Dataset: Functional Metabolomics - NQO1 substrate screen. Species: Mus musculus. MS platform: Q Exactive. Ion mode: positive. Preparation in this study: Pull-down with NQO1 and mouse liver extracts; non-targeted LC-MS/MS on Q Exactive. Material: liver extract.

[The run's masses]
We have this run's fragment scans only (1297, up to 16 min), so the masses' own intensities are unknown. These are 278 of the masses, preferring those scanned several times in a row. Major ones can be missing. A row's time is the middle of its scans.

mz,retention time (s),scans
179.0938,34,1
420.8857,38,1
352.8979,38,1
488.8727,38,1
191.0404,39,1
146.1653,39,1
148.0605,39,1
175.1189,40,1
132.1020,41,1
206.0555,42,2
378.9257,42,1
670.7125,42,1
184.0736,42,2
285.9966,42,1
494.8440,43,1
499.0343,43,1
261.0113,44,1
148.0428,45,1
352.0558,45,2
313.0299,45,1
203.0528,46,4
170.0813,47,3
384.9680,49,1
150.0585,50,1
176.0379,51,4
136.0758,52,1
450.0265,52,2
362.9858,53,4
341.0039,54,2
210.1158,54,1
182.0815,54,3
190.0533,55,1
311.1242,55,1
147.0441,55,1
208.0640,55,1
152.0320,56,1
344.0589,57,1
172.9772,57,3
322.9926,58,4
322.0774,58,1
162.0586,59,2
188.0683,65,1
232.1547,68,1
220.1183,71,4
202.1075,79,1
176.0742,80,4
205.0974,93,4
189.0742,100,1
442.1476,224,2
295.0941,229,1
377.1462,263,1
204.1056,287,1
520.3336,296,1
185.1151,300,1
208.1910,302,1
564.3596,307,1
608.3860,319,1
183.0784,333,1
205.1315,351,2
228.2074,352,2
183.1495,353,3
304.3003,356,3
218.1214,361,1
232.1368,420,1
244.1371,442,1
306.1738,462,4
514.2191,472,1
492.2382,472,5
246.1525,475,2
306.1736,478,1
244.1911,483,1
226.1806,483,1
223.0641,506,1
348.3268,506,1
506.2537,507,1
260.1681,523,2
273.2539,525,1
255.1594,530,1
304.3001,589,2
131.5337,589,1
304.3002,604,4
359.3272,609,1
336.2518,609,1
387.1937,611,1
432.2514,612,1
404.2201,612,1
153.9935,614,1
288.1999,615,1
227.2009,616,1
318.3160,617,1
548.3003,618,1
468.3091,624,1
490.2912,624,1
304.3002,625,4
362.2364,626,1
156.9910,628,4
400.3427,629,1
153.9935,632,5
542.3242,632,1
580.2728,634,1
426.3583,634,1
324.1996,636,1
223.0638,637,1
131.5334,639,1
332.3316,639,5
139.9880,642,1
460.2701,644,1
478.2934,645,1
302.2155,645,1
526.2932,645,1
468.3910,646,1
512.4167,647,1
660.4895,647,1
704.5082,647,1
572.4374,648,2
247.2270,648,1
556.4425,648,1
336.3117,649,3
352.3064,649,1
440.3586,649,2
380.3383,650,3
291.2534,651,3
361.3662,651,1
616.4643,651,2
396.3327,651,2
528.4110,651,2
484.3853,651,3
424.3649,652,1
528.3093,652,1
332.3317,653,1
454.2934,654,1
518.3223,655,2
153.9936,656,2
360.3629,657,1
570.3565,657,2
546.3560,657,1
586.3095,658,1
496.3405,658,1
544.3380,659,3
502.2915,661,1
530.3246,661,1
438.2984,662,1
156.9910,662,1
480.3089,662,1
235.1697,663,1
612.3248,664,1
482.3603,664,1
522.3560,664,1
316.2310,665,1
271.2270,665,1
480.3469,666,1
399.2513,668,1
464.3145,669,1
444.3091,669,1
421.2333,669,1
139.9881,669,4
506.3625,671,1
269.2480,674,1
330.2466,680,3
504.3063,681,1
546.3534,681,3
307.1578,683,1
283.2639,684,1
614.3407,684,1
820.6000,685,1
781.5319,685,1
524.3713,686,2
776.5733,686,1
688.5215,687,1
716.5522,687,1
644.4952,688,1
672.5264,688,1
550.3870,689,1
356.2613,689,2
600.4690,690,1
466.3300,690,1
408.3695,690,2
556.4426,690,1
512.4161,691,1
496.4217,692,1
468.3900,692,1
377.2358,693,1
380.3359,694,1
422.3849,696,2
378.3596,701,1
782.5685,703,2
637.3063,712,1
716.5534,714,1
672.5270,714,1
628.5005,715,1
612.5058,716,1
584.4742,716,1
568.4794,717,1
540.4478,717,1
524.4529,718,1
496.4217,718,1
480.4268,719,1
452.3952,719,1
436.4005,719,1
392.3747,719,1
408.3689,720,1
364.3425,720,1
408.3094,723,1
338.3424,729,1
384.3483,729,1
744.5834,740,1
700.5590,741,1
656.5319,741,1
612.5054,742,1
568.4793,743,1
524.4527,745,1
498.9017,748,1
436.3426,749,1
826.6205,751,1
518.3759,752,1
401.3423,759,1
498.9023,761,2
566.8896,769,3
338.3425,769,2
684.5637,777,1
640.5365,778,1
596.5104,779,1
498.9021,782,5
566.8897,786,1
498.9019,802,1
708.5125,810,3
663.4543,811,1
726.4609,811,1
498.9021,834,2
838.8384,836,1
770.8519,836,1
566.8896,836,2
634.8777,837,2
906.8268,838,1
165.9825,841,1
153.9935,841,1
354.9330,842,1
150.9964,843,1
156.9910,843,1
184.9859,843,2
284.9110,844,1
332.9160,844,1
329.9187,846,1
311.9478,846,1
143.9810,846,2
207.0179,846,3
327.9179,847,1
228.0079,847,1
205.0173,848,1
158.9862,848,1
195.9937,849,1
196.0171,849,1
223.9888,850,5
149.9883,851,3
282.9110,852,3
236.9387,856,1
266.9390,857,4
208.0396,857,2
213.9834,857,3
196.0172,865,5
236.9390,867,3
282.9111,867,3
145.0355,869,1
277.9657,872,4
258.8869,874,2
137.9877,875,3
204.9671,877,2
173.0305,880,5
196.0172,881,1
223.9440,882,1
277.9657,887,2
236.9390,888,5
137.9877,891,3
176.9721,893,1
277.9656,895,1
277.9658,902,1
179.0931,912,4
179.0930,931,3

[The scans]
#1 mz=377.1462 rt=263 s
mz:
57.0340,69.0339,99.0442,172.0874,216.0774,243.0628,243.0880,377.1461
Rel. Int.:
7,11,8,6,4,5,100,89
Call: Fragment formulas: 243.0880 C12H11N4O2+, 99.0442 C5H7O2+, 69.0339 C4H5O+. Putatively Riboflavin (C17H20N4O6, [M+H]+): Cc1cc2nc3c(=O)[nH]c(=O)nc-3n(CC(O)C(O)C(O)CO)c2cc1C Stereochemistry is not determined.

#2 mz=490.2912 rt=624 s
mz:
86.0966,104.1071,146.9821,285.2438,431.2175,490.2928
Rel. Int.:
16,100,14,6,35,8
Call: Assigned ions: 431.2175 C19H37NaO7P+, 285.2438 C17H33O3+, 146.9821 C2H5NaO4P+, 104.1071 C5H14NO+, 86.0966 C5H12N+. Lipid LPC 14:0 (C22H46NO7P, [M+Na]+), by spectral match. Branching and the place of the chain on the backbone are not determined. (lysophosphatidylcholine)

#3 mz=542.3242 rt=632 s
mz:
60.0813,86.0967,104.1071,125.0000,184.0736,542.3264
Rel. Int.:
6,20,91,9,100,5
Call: Assigned product ions: 184.0736 C5H15NO4P+, 104.1071 C5H14NO+, 86.0967 C5H12N+. Lipid: LPC 20:5 (C28H48NO7P, [M+H]+). Double-bond position and branching are not determined.

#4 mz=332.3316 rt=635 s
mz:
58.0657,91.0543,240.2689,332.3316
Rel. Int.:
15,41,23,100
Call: Assigned product ions: 240.2689 C16H34N+, 91.0543 C7H7+, 58.0657 C3H8N+. Benzyl-dimethyl-tetradecylammonium, CCCCCCCCCCCCCC[N+](C)(C)Cc1ccccc1 or a close isomer (C23H42N, [M]+). Likely class: Benzene and substituted derivatives.

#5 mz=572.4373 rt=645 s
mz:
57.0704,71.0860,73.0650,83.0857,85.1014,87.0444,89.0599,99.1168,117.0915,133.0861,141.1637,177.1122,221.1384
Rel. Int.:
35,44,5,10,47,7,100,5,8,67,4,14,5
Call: Fragment formulas: 177.1122 C8H17O4+, 133.0861 C6H13O3+, 89.0599 C4H9O2+, 85.1014 C6H13+, 71.0860 C5H11+, 57.0704 C4H9+. [M+NH4]+ of C28H58O10; a weak lead is CCCCCCCCCCOCCOCCOCCOCCOCCOCCOCCOCCOCCO or something close to it.

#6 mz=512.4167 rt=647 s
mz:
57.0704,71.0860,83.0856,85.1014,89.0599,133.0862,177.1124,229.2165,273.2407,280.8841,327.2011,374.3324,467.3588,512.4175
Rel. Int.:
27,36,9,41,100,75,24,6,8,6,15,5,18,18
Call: [M+NH4]+ of C26H54O8; a weak lead is Dodecylheptaglycol, CCCCCCCCCCCCOCCOCCOCCOCCOCCOCCOCCO or something close to it. Likely class: Organooxygen compounds.
Ranked candidates for C26H54O8 [M+NH4]+:
  0.32 Dodecylheptaglycol, CCCCCCCCCCCCOCCOCCOCCOCCOCCOCCOCCO
  0.68 not listed

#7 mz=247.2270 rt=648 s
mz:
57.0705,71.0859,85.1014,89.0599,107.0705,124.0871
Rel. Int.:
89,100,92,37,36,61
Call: Assigned ions: 85.1014 C6H13+, 71.0859 C5H11+, 57.0705 C4H9+. [M+H]+ of C14H30O3; a weak lead is 2-(2-decoxyethoxy)ethanol, CCCCCCCCCCOCCOCCO or something close to it. Likely class: Organooxygen compounds.

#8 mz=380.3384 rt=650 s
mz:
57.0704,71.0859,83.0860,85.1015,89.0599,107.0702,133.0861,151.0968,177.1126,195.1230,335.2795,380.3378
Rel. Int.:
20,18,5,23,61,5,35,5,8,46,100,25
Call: Assigned product ions: 335.2795 C18H39O5+, 195.1230 C8H19O5+, 85.1015 C6H13+, 83.0860 C6H11+, 71.0859 C5H11+, 57.0704 C4H9+. Likely 3,6,9,12-Tetraoxatetracosan-1-ol, CCCCCCCCCCCCOCCOCCOCCOCCO or a close isomer (C20H42O5, [M+NH4]+). Likely class: Organooxygen compounds.

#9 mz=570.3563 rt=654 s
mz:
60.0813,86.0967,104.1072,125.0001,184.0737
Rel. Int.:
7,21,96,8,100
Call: Fragments: 184.0737 C5H15NO4P+, 104.1072 C5H14NO+, 86.0967 C5H12N+. [M+H]+ of LPC 22:5, C30H52NO7P (rule-based lipid annotation).

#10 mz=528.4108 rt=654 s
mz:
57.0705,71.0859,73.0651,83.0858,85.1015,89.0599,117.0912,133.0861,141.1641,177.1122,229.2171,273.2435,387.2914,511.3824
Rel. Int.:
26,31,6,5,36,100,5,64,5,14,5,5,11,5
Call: Likely CCCCCCCCCCOCCOCCOCCOCCOCCOCCOCCOCCO or a close isomer (C26H54O9, [M+NH4]+). Likely class: Organooxygen compounds.

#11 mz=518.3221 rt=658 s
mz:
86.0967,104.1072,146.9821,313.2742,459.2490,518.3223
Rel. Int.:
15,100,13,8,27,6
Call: Assigned ions: 459.2490 C21H41NaO7P+, 146.9821 C2H5NaO4P+, 104.1072 C5H14NO+, 86.0967 C5H12N+. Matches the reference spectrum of LPC 16:0: C24H50NO7P, ion [M+Na]+. Branching and the place of the chain on the backbone are not determined. Compound class: lysophosphatidylcholine.

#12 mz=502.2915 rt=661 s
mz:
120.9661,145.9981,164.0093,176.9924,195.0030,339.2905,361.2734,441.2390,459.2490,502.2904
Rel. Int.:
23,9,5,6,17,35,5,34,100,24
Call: Assigned ions: 459.2490 C21H41NaO7P+, 441.2390 C21H39NaO6P+, 339.2905 C21H39O3+, 195.0030 C3H9NaO6P+. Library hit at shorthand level: LPE 18:1 | C23H46NO7P | [M+Na]+.

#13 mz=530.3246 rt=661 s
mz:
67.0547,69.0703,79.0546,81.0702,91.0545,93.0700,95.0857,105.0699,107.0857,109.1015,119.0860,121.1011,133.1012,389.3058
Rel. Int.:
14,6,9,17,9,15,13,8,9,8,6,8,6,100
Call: [M+H]+ of LPE 22:4, C27H48NO7P (rule-based lipid annotation). Double-bond position and branching are not determined.

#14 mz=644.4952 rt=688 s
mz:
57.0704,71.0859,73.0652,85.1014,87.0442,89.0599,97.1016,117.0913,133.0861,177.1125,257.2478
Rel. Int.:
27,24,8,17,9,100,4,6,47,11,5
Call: Fragment formulas: 133.0861 C6H13O3+, 89.0599 C4H9O2+. [M+NH4]+ of C32H66O11; a weak lead is CCCCCCCCCCCCOCCOCCOCCOCCOCCOCCOCCOCCOCCOCCO or something close to it. Likely class: Organooxygen compounds.

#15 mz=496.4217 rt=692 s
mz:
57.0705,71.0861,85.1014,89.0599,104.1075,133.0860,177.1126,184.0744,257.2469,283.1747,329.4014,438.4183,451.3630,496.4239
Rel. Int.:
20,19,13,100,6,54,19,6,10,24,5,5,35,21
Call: Assigned product ions: 451.3630 C24H51O7+, 283.1747 C12H27O7+, 71.0861 C5H11+, 57.0705 C4H9+. [M+NH4]+ of C26H54O7; a weak lead is 3,6,9,12,15,18-Hexaoxadotriacontan-1-ol, CCCCCCCCCCCCCCOCCOCCOCCOCCOCCOCCO or something close to it. Likely class: Organooxygen compounds.

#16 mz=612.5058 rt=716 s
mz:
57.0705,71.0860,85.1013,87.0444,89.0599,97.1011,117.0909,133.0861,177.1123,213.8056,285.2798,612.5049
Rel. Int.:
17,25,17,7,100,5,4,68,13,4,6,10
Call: Assigned ions: 85.1013 C6H13+, 71.0860 C5H11+, 57.0705 C4H9+. [M+NH4]+ of C32H66O9; a weak lead is CCCCCCCCCCCCCCCCOCCOCCOCCOCCOCCOCCOCCOCCO or something close to it.
Ranked candidates for C32H66O9 [M+NH4]+:
  0.50 CCCCCCCCCCCCCCCCOCCOCCOCCOCCOCCOCCOCCOCCO
  0.50 not listed

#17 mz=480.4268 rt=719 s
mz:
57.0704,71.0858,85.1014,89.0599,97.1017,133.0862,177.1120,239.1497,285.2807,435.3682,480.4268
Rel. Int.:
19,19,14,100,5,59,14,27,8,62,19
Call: Assigned ions: 435.3682 C24H51O6+, 239.1497 C10H23O6+, 71.0858 C5H11+, 57.0704 C4H9+. [M+NH4]+ of C26H54O6; a weak lead is 2-[2-[2-[2-(2-hexadecoxyethoxy)ethoxy]ethoxy]ethoxy]ethanol, CCCCCCCCCCCCCCCCOCCOCCOCCOCCOCCO or something close to it.

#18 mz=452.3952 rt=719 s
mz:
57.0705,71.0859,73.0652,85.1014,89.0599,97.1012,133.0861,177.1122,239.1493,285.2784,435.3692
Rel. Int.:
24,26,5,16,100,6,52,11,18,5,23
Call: Assigned product ions: 435.3692 C24H51O6+, 239.1493 C10H23O6+, 97.1012 C7H13+, 85.1014 C6H13+, 71.0859 C5H11+, 57.0705 C4H9+. [M+NH4]+ of C24H50O6; a weak lead is CCCCCCCCCCCCCCOCCOCCOCCOCCOCCO or something close to it. Likely class: Organooxygen compounds.

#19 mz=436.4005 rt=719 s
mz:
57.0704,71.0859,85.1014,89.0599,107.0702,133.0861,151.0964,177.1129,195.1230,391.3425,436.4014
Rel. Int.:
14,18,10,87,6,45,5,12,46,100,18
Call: Fragments: 391.3425 C22H47O5+, 195.1230 C8H19O5+, 71.0859 C5H11+. [M+NH4]+ of C24H50O5; a weak lead is 2-[2-[2-(2-hexadecoxyethoxy)ethoxy]ethoxy]ethanol, CCCCCCCCCCCCCCCCOCCOCCOCCOCCO or something close to it. Likely class: Organooxygen compounds.

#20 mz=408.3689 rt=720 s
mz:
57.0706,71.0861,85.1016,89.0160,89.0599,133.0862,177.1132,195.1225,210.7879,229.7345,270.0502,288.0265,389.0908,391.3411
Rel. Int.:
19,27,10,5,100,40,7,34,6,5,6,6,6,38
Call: Fragments: 195.1225 C8H19O5+, 71.0861 C5H11+, 57.0706 C4H9+. [M+NH4]+ of C22H46O5; a weak lead is 2-[2-[2-(2-tetradecoxyethoxy)ethoxy]ethoxy]ethanol, CCCCCCCCCCCCCCOCCOCCOCCOCCO or something close to it. Likely class: Organooxygen compounds.

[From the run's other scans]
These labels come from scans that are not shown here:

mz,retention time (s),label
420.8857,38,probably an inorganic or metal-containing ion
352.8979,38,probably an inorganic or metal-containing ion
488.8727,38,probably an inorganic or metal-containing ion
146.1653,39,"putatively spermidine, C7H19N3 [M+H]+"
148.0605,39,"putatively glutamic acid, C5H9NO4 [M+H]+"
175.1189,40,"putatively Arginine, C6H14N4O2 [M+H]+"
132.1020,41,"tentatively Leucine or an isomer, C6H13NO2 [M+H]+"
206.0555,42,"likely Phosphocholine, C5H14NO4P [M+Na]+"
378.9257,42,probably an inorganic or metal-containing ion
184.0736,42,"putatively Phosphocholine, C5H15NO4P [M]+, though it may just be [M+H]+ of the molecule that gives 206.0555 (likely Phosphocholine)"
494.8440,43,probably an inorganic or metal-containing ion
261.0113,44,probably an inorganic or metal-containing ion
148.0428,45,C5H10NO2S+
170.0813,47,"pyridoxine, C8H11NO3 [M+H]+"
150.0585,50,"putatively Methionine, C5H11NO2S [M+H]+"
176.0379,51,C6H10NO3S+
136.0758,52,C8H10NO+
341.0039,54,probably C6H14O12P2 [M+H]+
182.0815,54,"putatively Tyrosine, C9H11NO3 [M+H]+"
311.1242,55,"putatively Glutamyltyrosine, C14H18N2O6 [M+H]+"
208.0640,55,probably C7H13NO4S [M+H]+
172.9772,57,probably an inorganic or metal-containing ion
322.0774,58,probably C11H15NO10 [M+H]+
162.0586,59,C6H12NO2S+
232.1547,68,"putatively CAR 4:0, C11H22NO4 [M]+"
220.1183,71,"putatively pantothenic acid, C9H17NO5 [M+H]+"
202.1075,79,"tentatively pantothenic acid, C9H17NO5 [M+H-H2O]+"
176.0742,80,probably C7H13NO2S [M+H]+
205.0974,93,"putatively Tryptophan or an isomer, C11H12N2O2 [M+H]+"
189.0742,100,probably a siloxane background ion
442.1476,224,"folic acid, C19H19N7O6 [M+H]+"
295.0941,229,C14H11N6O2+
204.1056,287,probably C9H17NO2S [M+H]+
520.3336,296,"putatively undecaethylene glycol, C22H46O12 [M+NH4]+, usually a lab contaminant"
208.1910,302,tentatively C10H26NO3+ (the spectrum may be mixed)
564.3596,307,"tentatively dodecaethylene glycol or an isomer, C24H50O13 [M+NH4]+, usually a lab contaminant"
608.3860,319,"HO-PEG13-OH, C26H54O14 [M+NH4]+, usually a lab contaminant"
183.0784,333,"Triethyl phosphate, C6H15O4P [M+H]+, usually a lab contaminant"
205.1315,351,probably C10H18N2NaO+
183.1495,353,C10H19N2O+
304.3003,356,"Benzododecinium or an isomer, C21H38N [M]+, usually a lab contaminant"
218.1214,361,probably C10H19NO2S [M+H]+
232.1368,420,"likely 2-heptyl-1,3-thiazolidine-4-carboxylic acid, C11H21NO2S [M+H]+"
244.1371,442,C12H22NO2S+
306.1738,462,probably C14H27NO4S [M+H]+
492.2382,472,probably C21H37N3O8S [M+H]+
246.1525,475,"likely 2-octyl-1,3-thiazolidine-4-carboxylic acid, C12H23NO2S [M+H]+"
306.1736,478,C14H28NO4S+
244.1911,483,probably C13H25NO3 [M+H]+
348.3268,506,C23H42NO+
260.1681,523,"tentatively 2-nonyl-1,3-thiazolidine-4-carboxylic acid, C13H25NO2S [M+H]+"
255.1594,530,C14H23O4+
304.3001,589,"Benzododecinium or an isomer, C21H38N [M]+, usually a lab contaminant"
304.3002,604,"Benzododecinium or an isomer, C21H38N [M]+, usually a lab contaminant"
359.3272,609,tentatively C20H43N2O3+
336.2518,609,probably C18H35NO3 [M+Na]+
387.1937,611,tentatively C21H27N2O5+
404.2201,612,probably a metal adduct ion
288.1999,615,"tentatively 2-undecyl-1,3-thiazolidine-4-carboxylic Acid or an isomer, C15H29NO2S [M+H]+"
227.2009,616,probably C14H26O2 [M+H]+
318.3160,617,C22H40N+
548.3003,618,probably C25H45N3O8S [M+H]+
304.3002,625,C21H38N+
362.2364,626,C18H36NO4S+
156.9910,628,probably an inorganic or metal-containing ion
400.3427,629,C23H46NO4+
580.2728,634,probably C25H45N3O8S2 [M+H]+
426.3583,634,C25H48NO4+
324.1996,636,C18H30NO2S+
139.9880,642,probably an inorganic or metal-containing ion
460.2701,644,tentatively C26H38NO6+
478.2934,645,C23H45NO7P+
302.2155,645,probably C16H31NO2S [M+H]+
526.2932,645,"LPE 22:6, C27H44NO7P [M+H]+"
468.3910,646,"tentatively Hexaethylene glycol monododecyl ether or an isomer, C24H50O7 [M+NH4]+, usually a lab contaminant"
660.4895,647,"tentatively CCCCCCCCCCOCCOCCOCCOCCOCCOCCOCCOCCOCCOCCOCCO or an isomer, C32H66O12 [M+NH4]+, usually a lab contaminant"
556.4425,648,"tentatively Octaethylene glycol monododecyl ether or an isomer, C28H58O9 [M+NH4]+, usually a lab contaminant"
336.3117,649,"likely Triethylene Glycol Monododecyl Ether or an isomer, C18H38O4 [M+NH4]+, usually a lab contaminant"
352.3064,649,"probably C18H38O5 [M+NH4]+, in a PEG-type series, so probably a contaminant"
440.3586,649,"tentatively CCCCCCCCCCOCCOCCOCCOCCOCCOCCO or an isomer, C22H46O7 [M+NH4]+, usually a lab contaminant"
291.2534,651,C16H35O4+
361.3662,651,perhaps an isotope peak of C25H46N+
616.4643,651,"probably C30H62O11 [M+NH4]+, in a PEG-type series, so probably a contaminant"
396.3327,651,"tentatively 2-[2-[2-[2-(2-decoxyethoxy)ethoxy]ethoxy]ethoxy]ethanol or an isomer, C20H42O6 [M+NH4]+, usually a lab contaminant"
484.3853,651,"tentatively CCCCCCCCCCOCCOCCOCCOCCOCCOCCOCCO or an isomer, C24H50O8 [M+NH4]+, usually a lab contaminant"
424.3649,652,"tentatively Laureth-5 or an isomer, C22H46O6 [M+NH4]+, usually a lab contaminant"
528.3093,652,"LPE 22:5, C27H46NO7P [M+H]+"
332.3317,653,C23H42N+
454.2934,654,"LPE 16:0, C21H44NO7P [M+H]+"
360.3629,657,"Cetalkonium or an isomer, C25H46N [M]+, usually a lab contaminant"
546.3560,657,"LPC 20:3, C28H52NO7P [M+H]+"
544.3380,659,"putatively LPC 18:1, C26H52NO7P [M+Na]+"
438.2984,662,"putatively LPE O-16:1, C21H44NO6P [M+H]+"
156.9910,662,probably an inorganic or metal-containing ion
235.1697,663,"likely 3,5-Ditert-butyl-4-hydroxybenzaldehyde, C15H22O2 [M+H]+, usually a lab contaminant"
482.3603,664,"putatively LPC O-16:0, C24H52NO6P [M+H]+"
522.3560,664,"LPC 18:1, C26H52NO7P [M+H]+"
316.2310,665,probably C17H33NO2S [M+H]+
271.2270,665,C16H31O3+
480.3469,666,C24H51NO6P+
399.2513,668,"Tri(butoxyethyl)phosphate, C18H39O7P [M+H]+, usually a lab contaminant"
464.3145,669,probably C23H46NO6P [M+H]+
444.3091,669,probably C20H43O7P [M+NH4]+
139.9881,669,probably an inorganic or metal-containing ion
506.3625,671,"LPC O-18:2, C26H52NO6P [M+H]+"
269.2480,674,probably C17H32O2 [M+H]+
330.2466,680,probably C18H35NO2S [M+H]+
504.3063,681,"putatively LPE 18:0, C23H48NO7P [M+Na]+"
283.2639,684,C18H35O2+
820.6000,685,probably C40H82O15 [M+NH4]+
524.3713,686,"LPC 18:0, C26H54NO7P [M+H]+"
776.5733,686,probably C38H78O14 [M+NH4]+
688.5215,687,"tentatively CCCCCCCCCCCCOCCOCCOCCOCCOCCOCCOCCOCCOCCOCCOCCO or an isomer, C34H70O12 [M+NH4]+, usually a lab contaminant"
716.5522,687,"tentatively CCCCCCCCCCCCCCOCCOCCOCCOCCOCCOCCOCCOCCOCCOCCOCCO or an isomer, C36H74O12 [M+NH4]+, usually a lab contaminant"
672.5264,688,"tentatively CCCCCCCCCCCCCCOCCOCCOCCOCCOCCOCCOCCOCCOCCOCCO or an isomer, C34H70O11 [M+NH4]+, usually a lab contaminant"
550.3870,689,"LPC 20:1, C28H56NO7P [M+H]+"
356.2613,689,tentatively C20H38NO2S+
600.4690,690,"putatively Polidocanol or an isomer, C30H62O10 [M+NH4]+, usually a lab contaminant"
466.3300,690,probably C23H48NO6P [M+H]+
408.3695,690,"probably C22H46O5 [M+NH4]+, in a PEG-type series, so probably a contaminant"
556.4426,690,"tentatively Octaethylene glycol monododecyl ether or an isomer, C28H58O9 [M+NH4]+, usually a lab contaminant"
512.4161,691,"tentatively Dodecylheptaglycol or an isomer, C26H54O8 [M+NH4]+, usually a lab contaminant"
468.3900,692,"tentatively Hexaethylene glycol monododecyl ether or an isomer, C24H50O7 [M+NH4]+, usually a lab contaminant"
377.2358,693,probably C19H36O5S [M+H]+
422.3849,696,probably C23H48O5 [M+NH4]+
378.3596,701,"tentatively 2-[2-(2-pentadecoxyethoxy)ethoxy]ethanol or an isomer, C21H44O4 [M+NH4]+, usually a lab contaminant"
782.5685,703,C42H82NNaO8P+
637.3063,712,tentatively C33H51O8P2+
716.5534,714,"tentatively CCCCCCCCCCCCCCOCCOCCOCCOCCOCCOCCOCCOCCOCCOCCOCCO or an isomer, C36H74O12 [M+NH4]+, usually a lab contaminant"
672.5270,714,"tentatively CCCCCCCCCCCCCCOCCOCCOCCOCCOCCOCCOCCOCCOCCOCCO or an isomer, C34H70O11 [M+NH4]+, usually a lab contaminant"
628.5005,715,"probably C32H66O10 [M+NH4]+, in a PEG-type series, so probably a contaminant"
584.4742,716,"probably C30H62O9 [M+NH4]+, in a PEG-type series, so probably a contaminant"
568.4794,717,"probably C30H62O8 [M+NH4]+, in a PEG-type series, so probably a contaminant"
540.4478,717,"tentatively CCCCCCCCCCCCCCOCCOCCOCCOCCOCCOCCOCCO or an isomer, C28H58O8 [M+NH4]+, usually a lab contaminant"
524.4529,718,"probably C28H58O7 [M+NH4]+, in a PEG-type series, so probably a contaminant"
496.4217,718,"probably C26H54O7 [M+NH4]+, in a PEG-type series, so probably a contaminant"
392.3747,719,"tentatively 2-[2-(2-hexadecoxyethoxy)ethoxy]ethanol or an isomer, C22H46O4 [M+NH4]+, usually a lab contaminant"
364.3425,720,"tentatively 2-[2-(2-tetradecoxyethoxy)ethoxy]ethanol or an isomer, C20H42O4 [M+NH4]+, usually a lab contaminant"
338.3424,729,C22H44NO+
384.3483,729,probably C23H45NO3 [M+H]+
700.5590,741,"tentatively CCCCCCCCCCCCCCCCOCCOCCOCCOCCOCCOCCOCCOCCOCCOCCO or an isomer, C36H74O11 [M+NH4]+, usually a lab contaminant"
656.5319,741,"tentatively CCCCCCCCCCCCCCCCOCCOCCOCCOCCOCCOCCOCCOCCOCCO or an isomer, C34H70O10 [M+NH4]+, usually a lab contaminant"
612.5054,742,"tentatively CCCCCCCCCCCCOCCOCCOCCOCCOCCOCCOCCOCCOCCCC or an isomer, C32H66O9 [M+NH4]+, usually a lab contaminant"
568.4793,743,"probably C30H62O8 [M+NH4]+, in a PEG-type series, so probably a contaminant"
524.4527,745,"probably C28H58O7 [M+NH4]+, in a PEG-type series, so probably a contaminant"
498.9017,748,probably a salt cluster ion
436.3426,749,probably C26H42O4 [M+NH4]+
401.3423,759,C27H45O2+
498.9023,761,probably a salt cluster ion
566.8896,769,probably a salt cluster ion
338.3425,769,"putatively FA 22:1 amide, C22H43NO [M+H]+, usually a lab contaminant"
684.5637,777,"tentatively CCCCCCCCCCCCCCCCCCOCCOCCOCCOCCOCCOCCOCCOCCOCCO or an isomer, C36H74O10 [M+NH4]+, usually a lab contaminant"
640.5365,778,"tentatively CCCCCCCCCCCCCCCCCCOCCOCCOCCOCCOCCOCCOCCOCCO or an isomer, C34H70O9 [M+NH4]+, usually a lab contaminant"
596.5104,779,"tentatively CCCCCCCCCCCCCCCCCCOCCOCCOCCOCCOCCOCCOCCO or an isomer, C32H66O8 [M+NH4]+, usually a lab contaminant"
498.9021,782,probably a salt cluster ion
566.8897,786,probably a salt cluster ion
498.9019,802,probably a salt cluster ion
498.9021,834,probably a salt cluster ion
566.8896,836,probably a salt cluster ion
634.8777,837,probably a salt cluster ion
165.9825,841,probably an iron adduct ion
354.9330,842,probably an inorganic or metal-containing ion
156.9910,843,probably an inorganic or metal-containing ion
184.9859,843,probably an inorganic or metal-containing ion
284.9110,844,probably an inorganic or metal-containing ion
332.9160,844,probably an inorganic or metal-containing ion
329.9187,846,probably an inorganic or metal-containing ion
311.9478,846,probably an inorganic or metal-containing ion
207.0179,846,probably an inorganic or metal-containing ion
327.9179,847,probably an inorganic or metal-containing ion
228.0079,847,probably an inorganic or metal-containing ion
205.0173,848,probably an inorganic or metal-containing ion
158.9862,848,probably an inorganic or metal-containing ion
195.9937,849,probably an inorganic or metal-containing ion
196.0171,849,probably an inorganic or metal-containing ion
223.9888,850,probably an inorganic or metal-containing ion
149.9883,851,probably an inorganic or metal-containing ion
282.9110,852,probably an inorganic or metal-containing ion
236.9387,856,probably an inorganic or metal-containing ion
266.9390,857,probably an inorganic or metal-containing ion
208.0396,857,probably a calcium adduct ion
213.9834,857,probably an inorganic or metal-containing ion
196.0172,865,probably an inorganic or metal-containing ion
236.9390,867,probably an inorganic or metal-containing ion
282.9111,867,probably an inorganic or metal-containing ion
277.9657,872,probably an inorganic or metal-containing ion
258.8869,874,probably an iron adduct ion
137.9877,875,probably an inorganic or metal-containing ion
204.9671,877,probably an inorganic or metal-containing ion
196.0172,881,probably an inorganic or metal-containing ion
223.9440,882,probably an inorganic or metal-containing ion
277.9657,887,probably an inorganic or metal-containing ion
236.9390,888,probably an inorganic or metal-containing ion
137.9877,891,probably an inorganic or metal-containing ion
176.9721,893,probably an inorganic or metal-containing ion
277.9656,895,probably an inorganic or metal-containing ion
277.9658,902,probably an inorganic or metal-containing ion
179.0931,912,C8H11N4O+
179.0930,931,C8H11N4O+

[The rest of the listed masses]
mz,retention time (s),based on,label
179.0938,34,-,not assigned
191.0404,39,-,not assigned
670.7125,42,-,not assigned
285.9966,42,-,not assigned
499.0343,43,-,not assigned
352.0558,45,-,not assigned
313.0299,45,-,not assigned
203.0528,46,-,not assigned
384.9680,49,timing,probably [M+2Na-H]+ of the molecule that gives 341.0039 (C6H14O12P2)
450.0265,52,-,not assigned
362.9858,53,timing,probably [M+Na]+ of the molecule that gives 341.0039 (C6H14O12P2)
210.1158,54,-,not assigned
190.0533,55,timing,probably [M+H-H2O]+ of the molecule that gives 208.0640 (C7H13NO4S)
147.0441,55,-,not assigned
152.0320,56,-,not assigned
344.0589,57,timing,probably [M+Na]+ of the molecule that gives 322.0774 (C11H15NO10)
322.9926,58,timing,probably [M+H-H2O]+ of the molecule that gives 341.0039 (C6H14O12P2)
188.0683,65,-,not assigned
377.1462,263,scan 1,"putatively Riboflavin, C17H20N4O6 [M+H]+"
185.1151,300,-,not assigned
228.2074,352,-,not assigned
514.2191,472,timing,probably [M+Na]+ of the molecule that gives 492.2382 (C21H37N3O8S)
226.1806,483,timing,probably [M+H-H2O]+ of the molecule that gives 244.1911 (C13H25NO3)
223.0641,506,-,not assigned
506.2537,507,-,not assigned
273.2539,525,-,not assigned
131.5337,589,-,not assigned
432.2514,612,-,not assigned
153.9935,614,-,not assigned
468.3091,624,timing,probably [M+H]+ of the molecule that gives 490.2912 (putatively LPC 14:0)
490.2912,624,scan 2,"putatively LPC 14:0, C22H46NO7P [M+Na]+"
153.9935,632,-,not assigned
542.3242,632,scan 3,"LPC 20:5, C28H48NO7P [M+H]+"
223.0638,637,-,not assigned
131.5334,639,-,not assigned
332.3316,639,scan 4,"Benzyl-dimethyl-tetradecylammonium or an isomer, C23H42N [M]+, usually a lab contaminant"
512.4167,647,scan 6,"tentatively Dodecylheptaglycol or an isomer, C26H54O8 [M+NH4]+, usually a lab contaminant"
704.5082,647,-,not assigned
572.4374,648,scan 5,"tentatively CCCCCCCCCCOCCOCCOCCOCCOCCOCCOCCOCCOCCO or an isomer, C28H58O10 [M+NH4]+, usually a lab contaminant"
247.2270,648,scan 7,"tentatively 2-(2-decoxyethoxy)ethanol or an isomer, C14H30O3 [M+H]+, usually a lab contaminant"
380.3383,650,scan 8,"likely 3,6,9,12-Tetraoxatetracosan-1-ol or an isomer, C20H42O5 [M+NH4]+, usually a lab contaminant"
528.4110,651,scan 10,"likely CCCCCCCCCCOCCOCCOCCOCCOCCOCCOCCOCCO or an isomer, C26H54O9 [M+NH4]+, usually a lab contaminant"
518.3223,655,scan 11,"putatively LPC 16:0, C24H50NO7P [M+Na]+"
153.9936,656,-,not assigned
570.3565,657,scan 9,"LPC 22:5, C30H52NO7P [M+H]+"
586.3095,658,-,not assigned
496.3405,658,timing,probably [M+H]+ of the molecule that gives 518.3223 (putatively LPC 16:0)
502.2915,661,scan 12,"putatively LPE 18:1, C23H46NO7P [M+Na]+"
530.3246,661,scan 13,"LPE 22:4, C27H48NO7P [M+H]+"
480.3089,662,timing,probably [M+H]+ of the molecule that gives 502.2915 (putatively LPE 18:1)
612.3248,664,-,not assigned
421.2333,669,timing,"probably [M+Na]+ of the molecule that gives 399.2513 (Tri(butoxyethyl)phosphate), usually a lab contaminant"
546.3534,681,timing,probably [M+Na]+ of the molecule that gives 524.3713 (LPC 18:0)
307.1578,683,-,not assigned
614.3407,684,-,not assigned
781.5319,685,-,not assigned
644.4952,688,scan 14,"tentatively CCCCCCCCCCCCOCCOCCOCCOCCOCCOCCOCCOCCOCCOCCO or an isomer, C32H66O11 [M+NH4]+, usually a lab contaminant"
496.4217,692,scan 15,"tentatively 3,6,9,12,15,18-Hexaoxadotriacontan-1-ol or an isomer, C26H54O7 [M+NH4]+, usually a lab contaminant"
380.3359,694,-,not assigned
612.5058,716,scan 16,"tentatively CCCCCCCCCCCCCCCCOCCOCCOCCOCCOCCOCCOCCOCCO or an isomer, C32H66O9 [M+NH4]+, usually a lab contaminant"
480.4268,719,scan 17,"tentatively 2-[2-[2-[2-(2-hexadecoxyethoxy)ethoxy]ethoxy]ethoxy]ethanol or an isomer, C26H54O6 [M+NH4]+, usually a lab contaminant"
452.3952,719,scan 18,"tentatively CCCCCCCCCCCCCCOCCOCCOCCOCCOCCO or an isomer, C24H50O6 [M+NH4]+, usually a lab contaminant"
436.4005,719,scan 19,"tentatively 2-[2-[2-(2-hexadecoxyethoxy)ethoxy]ethoxy]ethanol or an isomer, C24H50O5 [M+NH4]+, usually a lab contaminant"
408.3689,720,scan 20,"tentatively 2-[2-[2-(2-tetradecoxyethoxy)ethoxy]ethoxy]ethanol or an isomer, C22H46O5 [M+NH4]+, usually a lab contaminant"
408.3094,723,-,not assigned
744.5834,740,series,"probably an ethoxylated polymer, in a series 44.026 Da apart in neutral mass"
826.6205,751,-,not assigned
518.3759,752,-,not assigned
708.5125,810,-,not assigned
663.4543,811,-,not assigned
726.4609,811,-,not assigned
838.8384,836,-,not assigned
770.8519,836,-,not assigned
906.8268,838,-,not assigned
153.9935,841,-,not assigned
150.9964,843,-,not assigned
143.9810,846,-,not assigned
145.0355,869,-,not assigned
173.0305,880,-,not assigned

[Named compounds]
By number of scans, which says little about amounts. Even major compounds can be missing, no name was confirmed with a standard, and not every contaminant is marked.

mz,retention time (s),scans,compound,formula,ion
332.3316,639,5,"Benzyl-dimethyl-tetradecylammonium or an isomer, usually a lab contaminant",C23H42N,[M]+
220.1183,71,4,putatively pantothenic acid,C9H17NO5,[M+H]+
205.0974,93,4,putatively Tryptophan or an isomer,C11H12N2O2,[M+H]+
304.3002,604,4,"Benzododecinium or an isomer, usually a lab contaminant",C21H38N,[M]+
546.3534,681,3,LPC 18:0,C26H54NO7P,probably [M+Na]+
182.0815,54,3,putatively Tyrosine,C9H11NO3,[M+H]+
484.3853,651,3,"tentatively CCCCCCCCCCOCCOCCOCCOCCOCCOCCOCCO or an isomer, usually a lab contaminant",C24H50O8,[M+NH4]+
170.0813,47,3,pyridoxine,C8H11NO3,[M+H]+
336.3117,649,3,"likely Triethylene Glycol Monododecyl Ether or an isomer, usually a lab contaminant",C18H38O4,[M+NH4]+
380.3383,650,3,"likely 3,6,9,12-Tetraoxatetracosan-1-ol or an isomer, usually a lab contaminant",C20H42O5,[M+NH4]+
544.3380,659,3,putatively LPC 18:1,C26H52NO7P,[M+Na]+
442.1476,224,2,folic acid,C19H19N7O6,[M+H]+
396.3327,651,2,"tentatively 2-[2-[2-[2-(2-decoxyethoxy)ethoxy]ethoxy]ethoxy]ethanol or an isomer, usually a lab contaminant",C20H42O6,[M+NH4]+
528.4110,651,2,"likely CCCCCCCCCCOCCOCCOCCOCCOCCOCCOCCOCCO or an isomer, usually a lab contaminant",C26H54O9,[M+NH4]+
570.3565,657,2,LPC 22:5,C30H52NO7P,[M+H]+
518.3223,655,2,putatively LPC 16:0,C24H50NO7P,[M+Na]+
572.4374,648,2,"tentatively CCCCCCCCCCOCCOCCOCCOCCOCCOCCOCCOCCOCCO or an isomer, usually a lab contaminant",C28H58O10,[M+NH4]+
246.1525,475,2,"likely 2-octyl-1,3-thiazolidine-4-carboxylic acid",C12H23NO2S,[M+H]+
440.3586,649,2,"tentatively CCCCCCCCCCOCCOCCOCCOCCOCCOCCO or an isomer, usually a lab contaminant",C22H46O7,[M+NH4]+
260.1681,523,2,"tentatively 2-nonyl-1,3-thiazolidine-4-carboxylic acid",C13H25NO2S,[M+H]+
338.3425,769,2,"putatively FA 22:1 amide, usually a lab contaminant",C22H43NO,[M+H]+
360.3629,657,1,"Cetalkonium or an isomer, usually a lab contaminant",C25H46N,[M]+
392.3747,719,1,"tentatively 2-[2-(2-hexadecoxyethoxy)ethoxy]ethanol or an isomer, usually a lab contaminant",C22H46O4,[M+NH4]+
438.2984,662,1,putatively LPE O-16:1,C21H44NO6P,[M+H]+
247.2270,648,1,"tentatively 2-(2-decoxyethoxy)ethanol or an isomer, usually a lab contaminant",C14H30O3,[M+H]+
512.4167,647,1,"tentatively Dodecylheptaglycol or an isomer, usually a lab contaminant",C26H54O8,[M+NH4]+
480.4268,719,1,"tentatively 2-[2-[2-[2-(2-hexadecoxyethoxy)ethoxy]ethoxy]ethoxy]ethanol or an isomer, usually a lab contaminant",C26H54O6,[M+NH4]+
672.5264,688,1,"tentatively CCCCCCCCCCCCCCOCCOCCOCCOCCOCCOCCOCCOCCOCCOCCO or an isomer, usually a lab contaminant",C34H70O11,[M+NH4]+
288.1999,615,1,"tentatively 2-undecyl-1,3-thiazolidine-4-carboxylic Acid or an isomer",C15H29NO2S,[M+H]+
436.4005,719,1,"tentatively 2-[2-[2-(2-hexadecoxyethoxy)ethoxy]ethoxy]ethanol or an isomer, usually a lab contaminant",C24H50O5,[M+NH4]+
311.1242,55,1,putatively Glutamyltyrosine,C14H18N2O6,[M+H]+
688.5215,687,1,"tentatively CCCCCCCCCCCCOCCOCCOCCOCCOCCOCCOCCOCCOCCOCCOCCO or an isomer, usually a lab contaminant",C34H70O12,[M+NH4]+
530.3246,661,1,LPE 22:4,C27H48NO7P,[M+H]+
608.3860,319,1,"HO-PEG13-OH, usually a lab contaminant",C26H54O14,[M+NH4]+
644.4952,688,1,"tentatively CCCCCCCCCCCCOCCOCCOCCOCCOCCOCCOCCOCCOCCOCCO or an isomer, usually a lab contaminant",C32H66O11,[M+NH4]+
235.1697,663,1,"likely 3,5-Ditert-butyl-4-hydroxybenzaldehyde, usually a lab contaminant",C15H22O2,[M+H]+
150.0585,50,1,putatively Methionine,C5H11NO2S,[M+H]+
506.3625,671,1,LPC O-18:2,C26H52NO6P,[M+H]+
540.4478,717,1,"tentatively CCCCCCCCCCCCCCOCCOCCOCCOCCOCCOCCOCCO or an isomer, usually a lab contaminant",C28H58O8,[M+NH4]+
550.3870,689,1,LPC 20:1,C28H56NO7P,[M+H]+
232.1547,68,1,putatively CAR 4:0,C11H22NO4,[M]+
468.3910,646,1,"tentatively Hexaethylene glycol monododecyl ether or an isomer, usually a lab contaminant",C24H50O7,[M+NH4]+
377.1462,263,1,putatively Riboflavin,C17H20N4O6,[M+H]+
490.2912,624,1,putatively LPC 14:0,C22H46NO7P,[M+Na]+
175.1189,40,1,putatively Arginine,C6H14N4O2,[M+H]+
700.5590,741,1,"tentatively CCCCCCCCCCCCCCCCOCCOCCOCCOCCOCCOCCOCCOCCOCCOCCO or an isomer, usually a lab contaminant",C36H74O11,[M+NH4]+
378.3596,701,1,"tentatively 2-[2-(2-pentadecoxyethoxy)ethoxy]ethanol or an isomer, usually a lab contaminant",C21H44O4,[M+NH4]+
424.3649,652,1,"tentatively Laureth-5 or an isomer, usually a lab contaminant",C22H46O6,[M+NH4]+
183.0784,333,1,"Triethyl phosphate, usually a lab contaminant",C6H15O4P,[M+H]+
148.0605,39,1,putatively glutamic acid,C5H9NO4,[M+H]+
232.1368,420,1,"likely 2-heptyl-1,3-thiazolidine-4-carboxylic acid",C11H21NO2S,[M+H]+
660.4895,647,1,"tentatively CCCCCCCCCCOCCOCCOCCOCCOCCOCCOCCOCCOCCOCCOCCO or an isomer, usually a lab contaminant",C32H66O12,[M+NH4]+
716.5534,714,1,"tentatively CCCCCCCCCCCCCCOCCOCCOCCOCCOCCOCCOCCOCCOCCOCCOCCO or an isomer, usually a lab contaminant",C36H74O12,[M+NH4]+
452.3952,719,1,"tentatively CCCCCCCCCCCCCCOCCOCCOCCOCCOCCO or an isomer, usually a lab contaminant",C24H50O6,[M+NH4]+
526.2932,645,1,LPE 22:6,C27H44NO7P,[M+H]+
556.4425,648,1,"tentatively Octaethylene glycol monododecyl ether or an isomer, usually a lab contaminant",C28H58O9,[M+NH4]+
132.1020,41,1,tentatively Leucine or an isomer,C6H13NO2,[M+H]+
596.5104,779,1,"tentatively CCCCCCCCCCCCCCCCCCOCCOCCOCCOCCOCCOCCOCCO or an isomer, usually a lab contaminant",C32H66O8,[M+NH4]+
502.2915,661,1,putatively LPE 18:1,C23H46NO7P,[M+Na]+
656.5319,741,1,"tentatively CCCCCCCCCCCCCCCCOCCOCCOCCOCCOCCOCCOCCOCCOCCO or an isomer, usually a lab contaminant",C34H70O10,[M+NH4]+
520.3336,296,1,"putatively undecaethylene glycol, usually a lab contaminant",C22H46O12,[M+NH4]+
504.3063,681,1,putatively LPE 18:0,C23H48NO7P,[M+Na]+
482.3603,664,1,putatively LPC O-16:0,C24H52NO6P,[M+H]+
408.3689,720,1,"tentatively 2-[2-[2-(2-tetradecoxyethoxy)ethoxy]ethoxy]ethanol or an isomer, usually a lab contaminant",C22H46O5,[M+NH4]+
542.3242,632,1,LPC 20:5,C28H48NO7P,[M+H]+
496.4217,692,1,"tentatively 3,6,9,12,15,18-Hexaoxadotriacontan-1-ol or an isomer, usually a lab contaminant",C26H54O7,[M+NH4]+
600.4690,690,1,"putatively Polidocanol or an isomer, usually a lab contaminant",C30H62O10,[M+NH4]+
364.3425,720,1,"tentatively 2-[2-(2-tetradecoxyethoxy)ethoxy]ethanol or an isomer, usually a lab contaminant",C20H42O4,[M+NH4]+
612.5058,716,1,"tentatively CCCCCCCCCCCCCCCCOCCOCCOCCOCCOCCOCCOCCOCCO or an isomer, usually a lab contaminant",C32H66O9,[M+NH4]+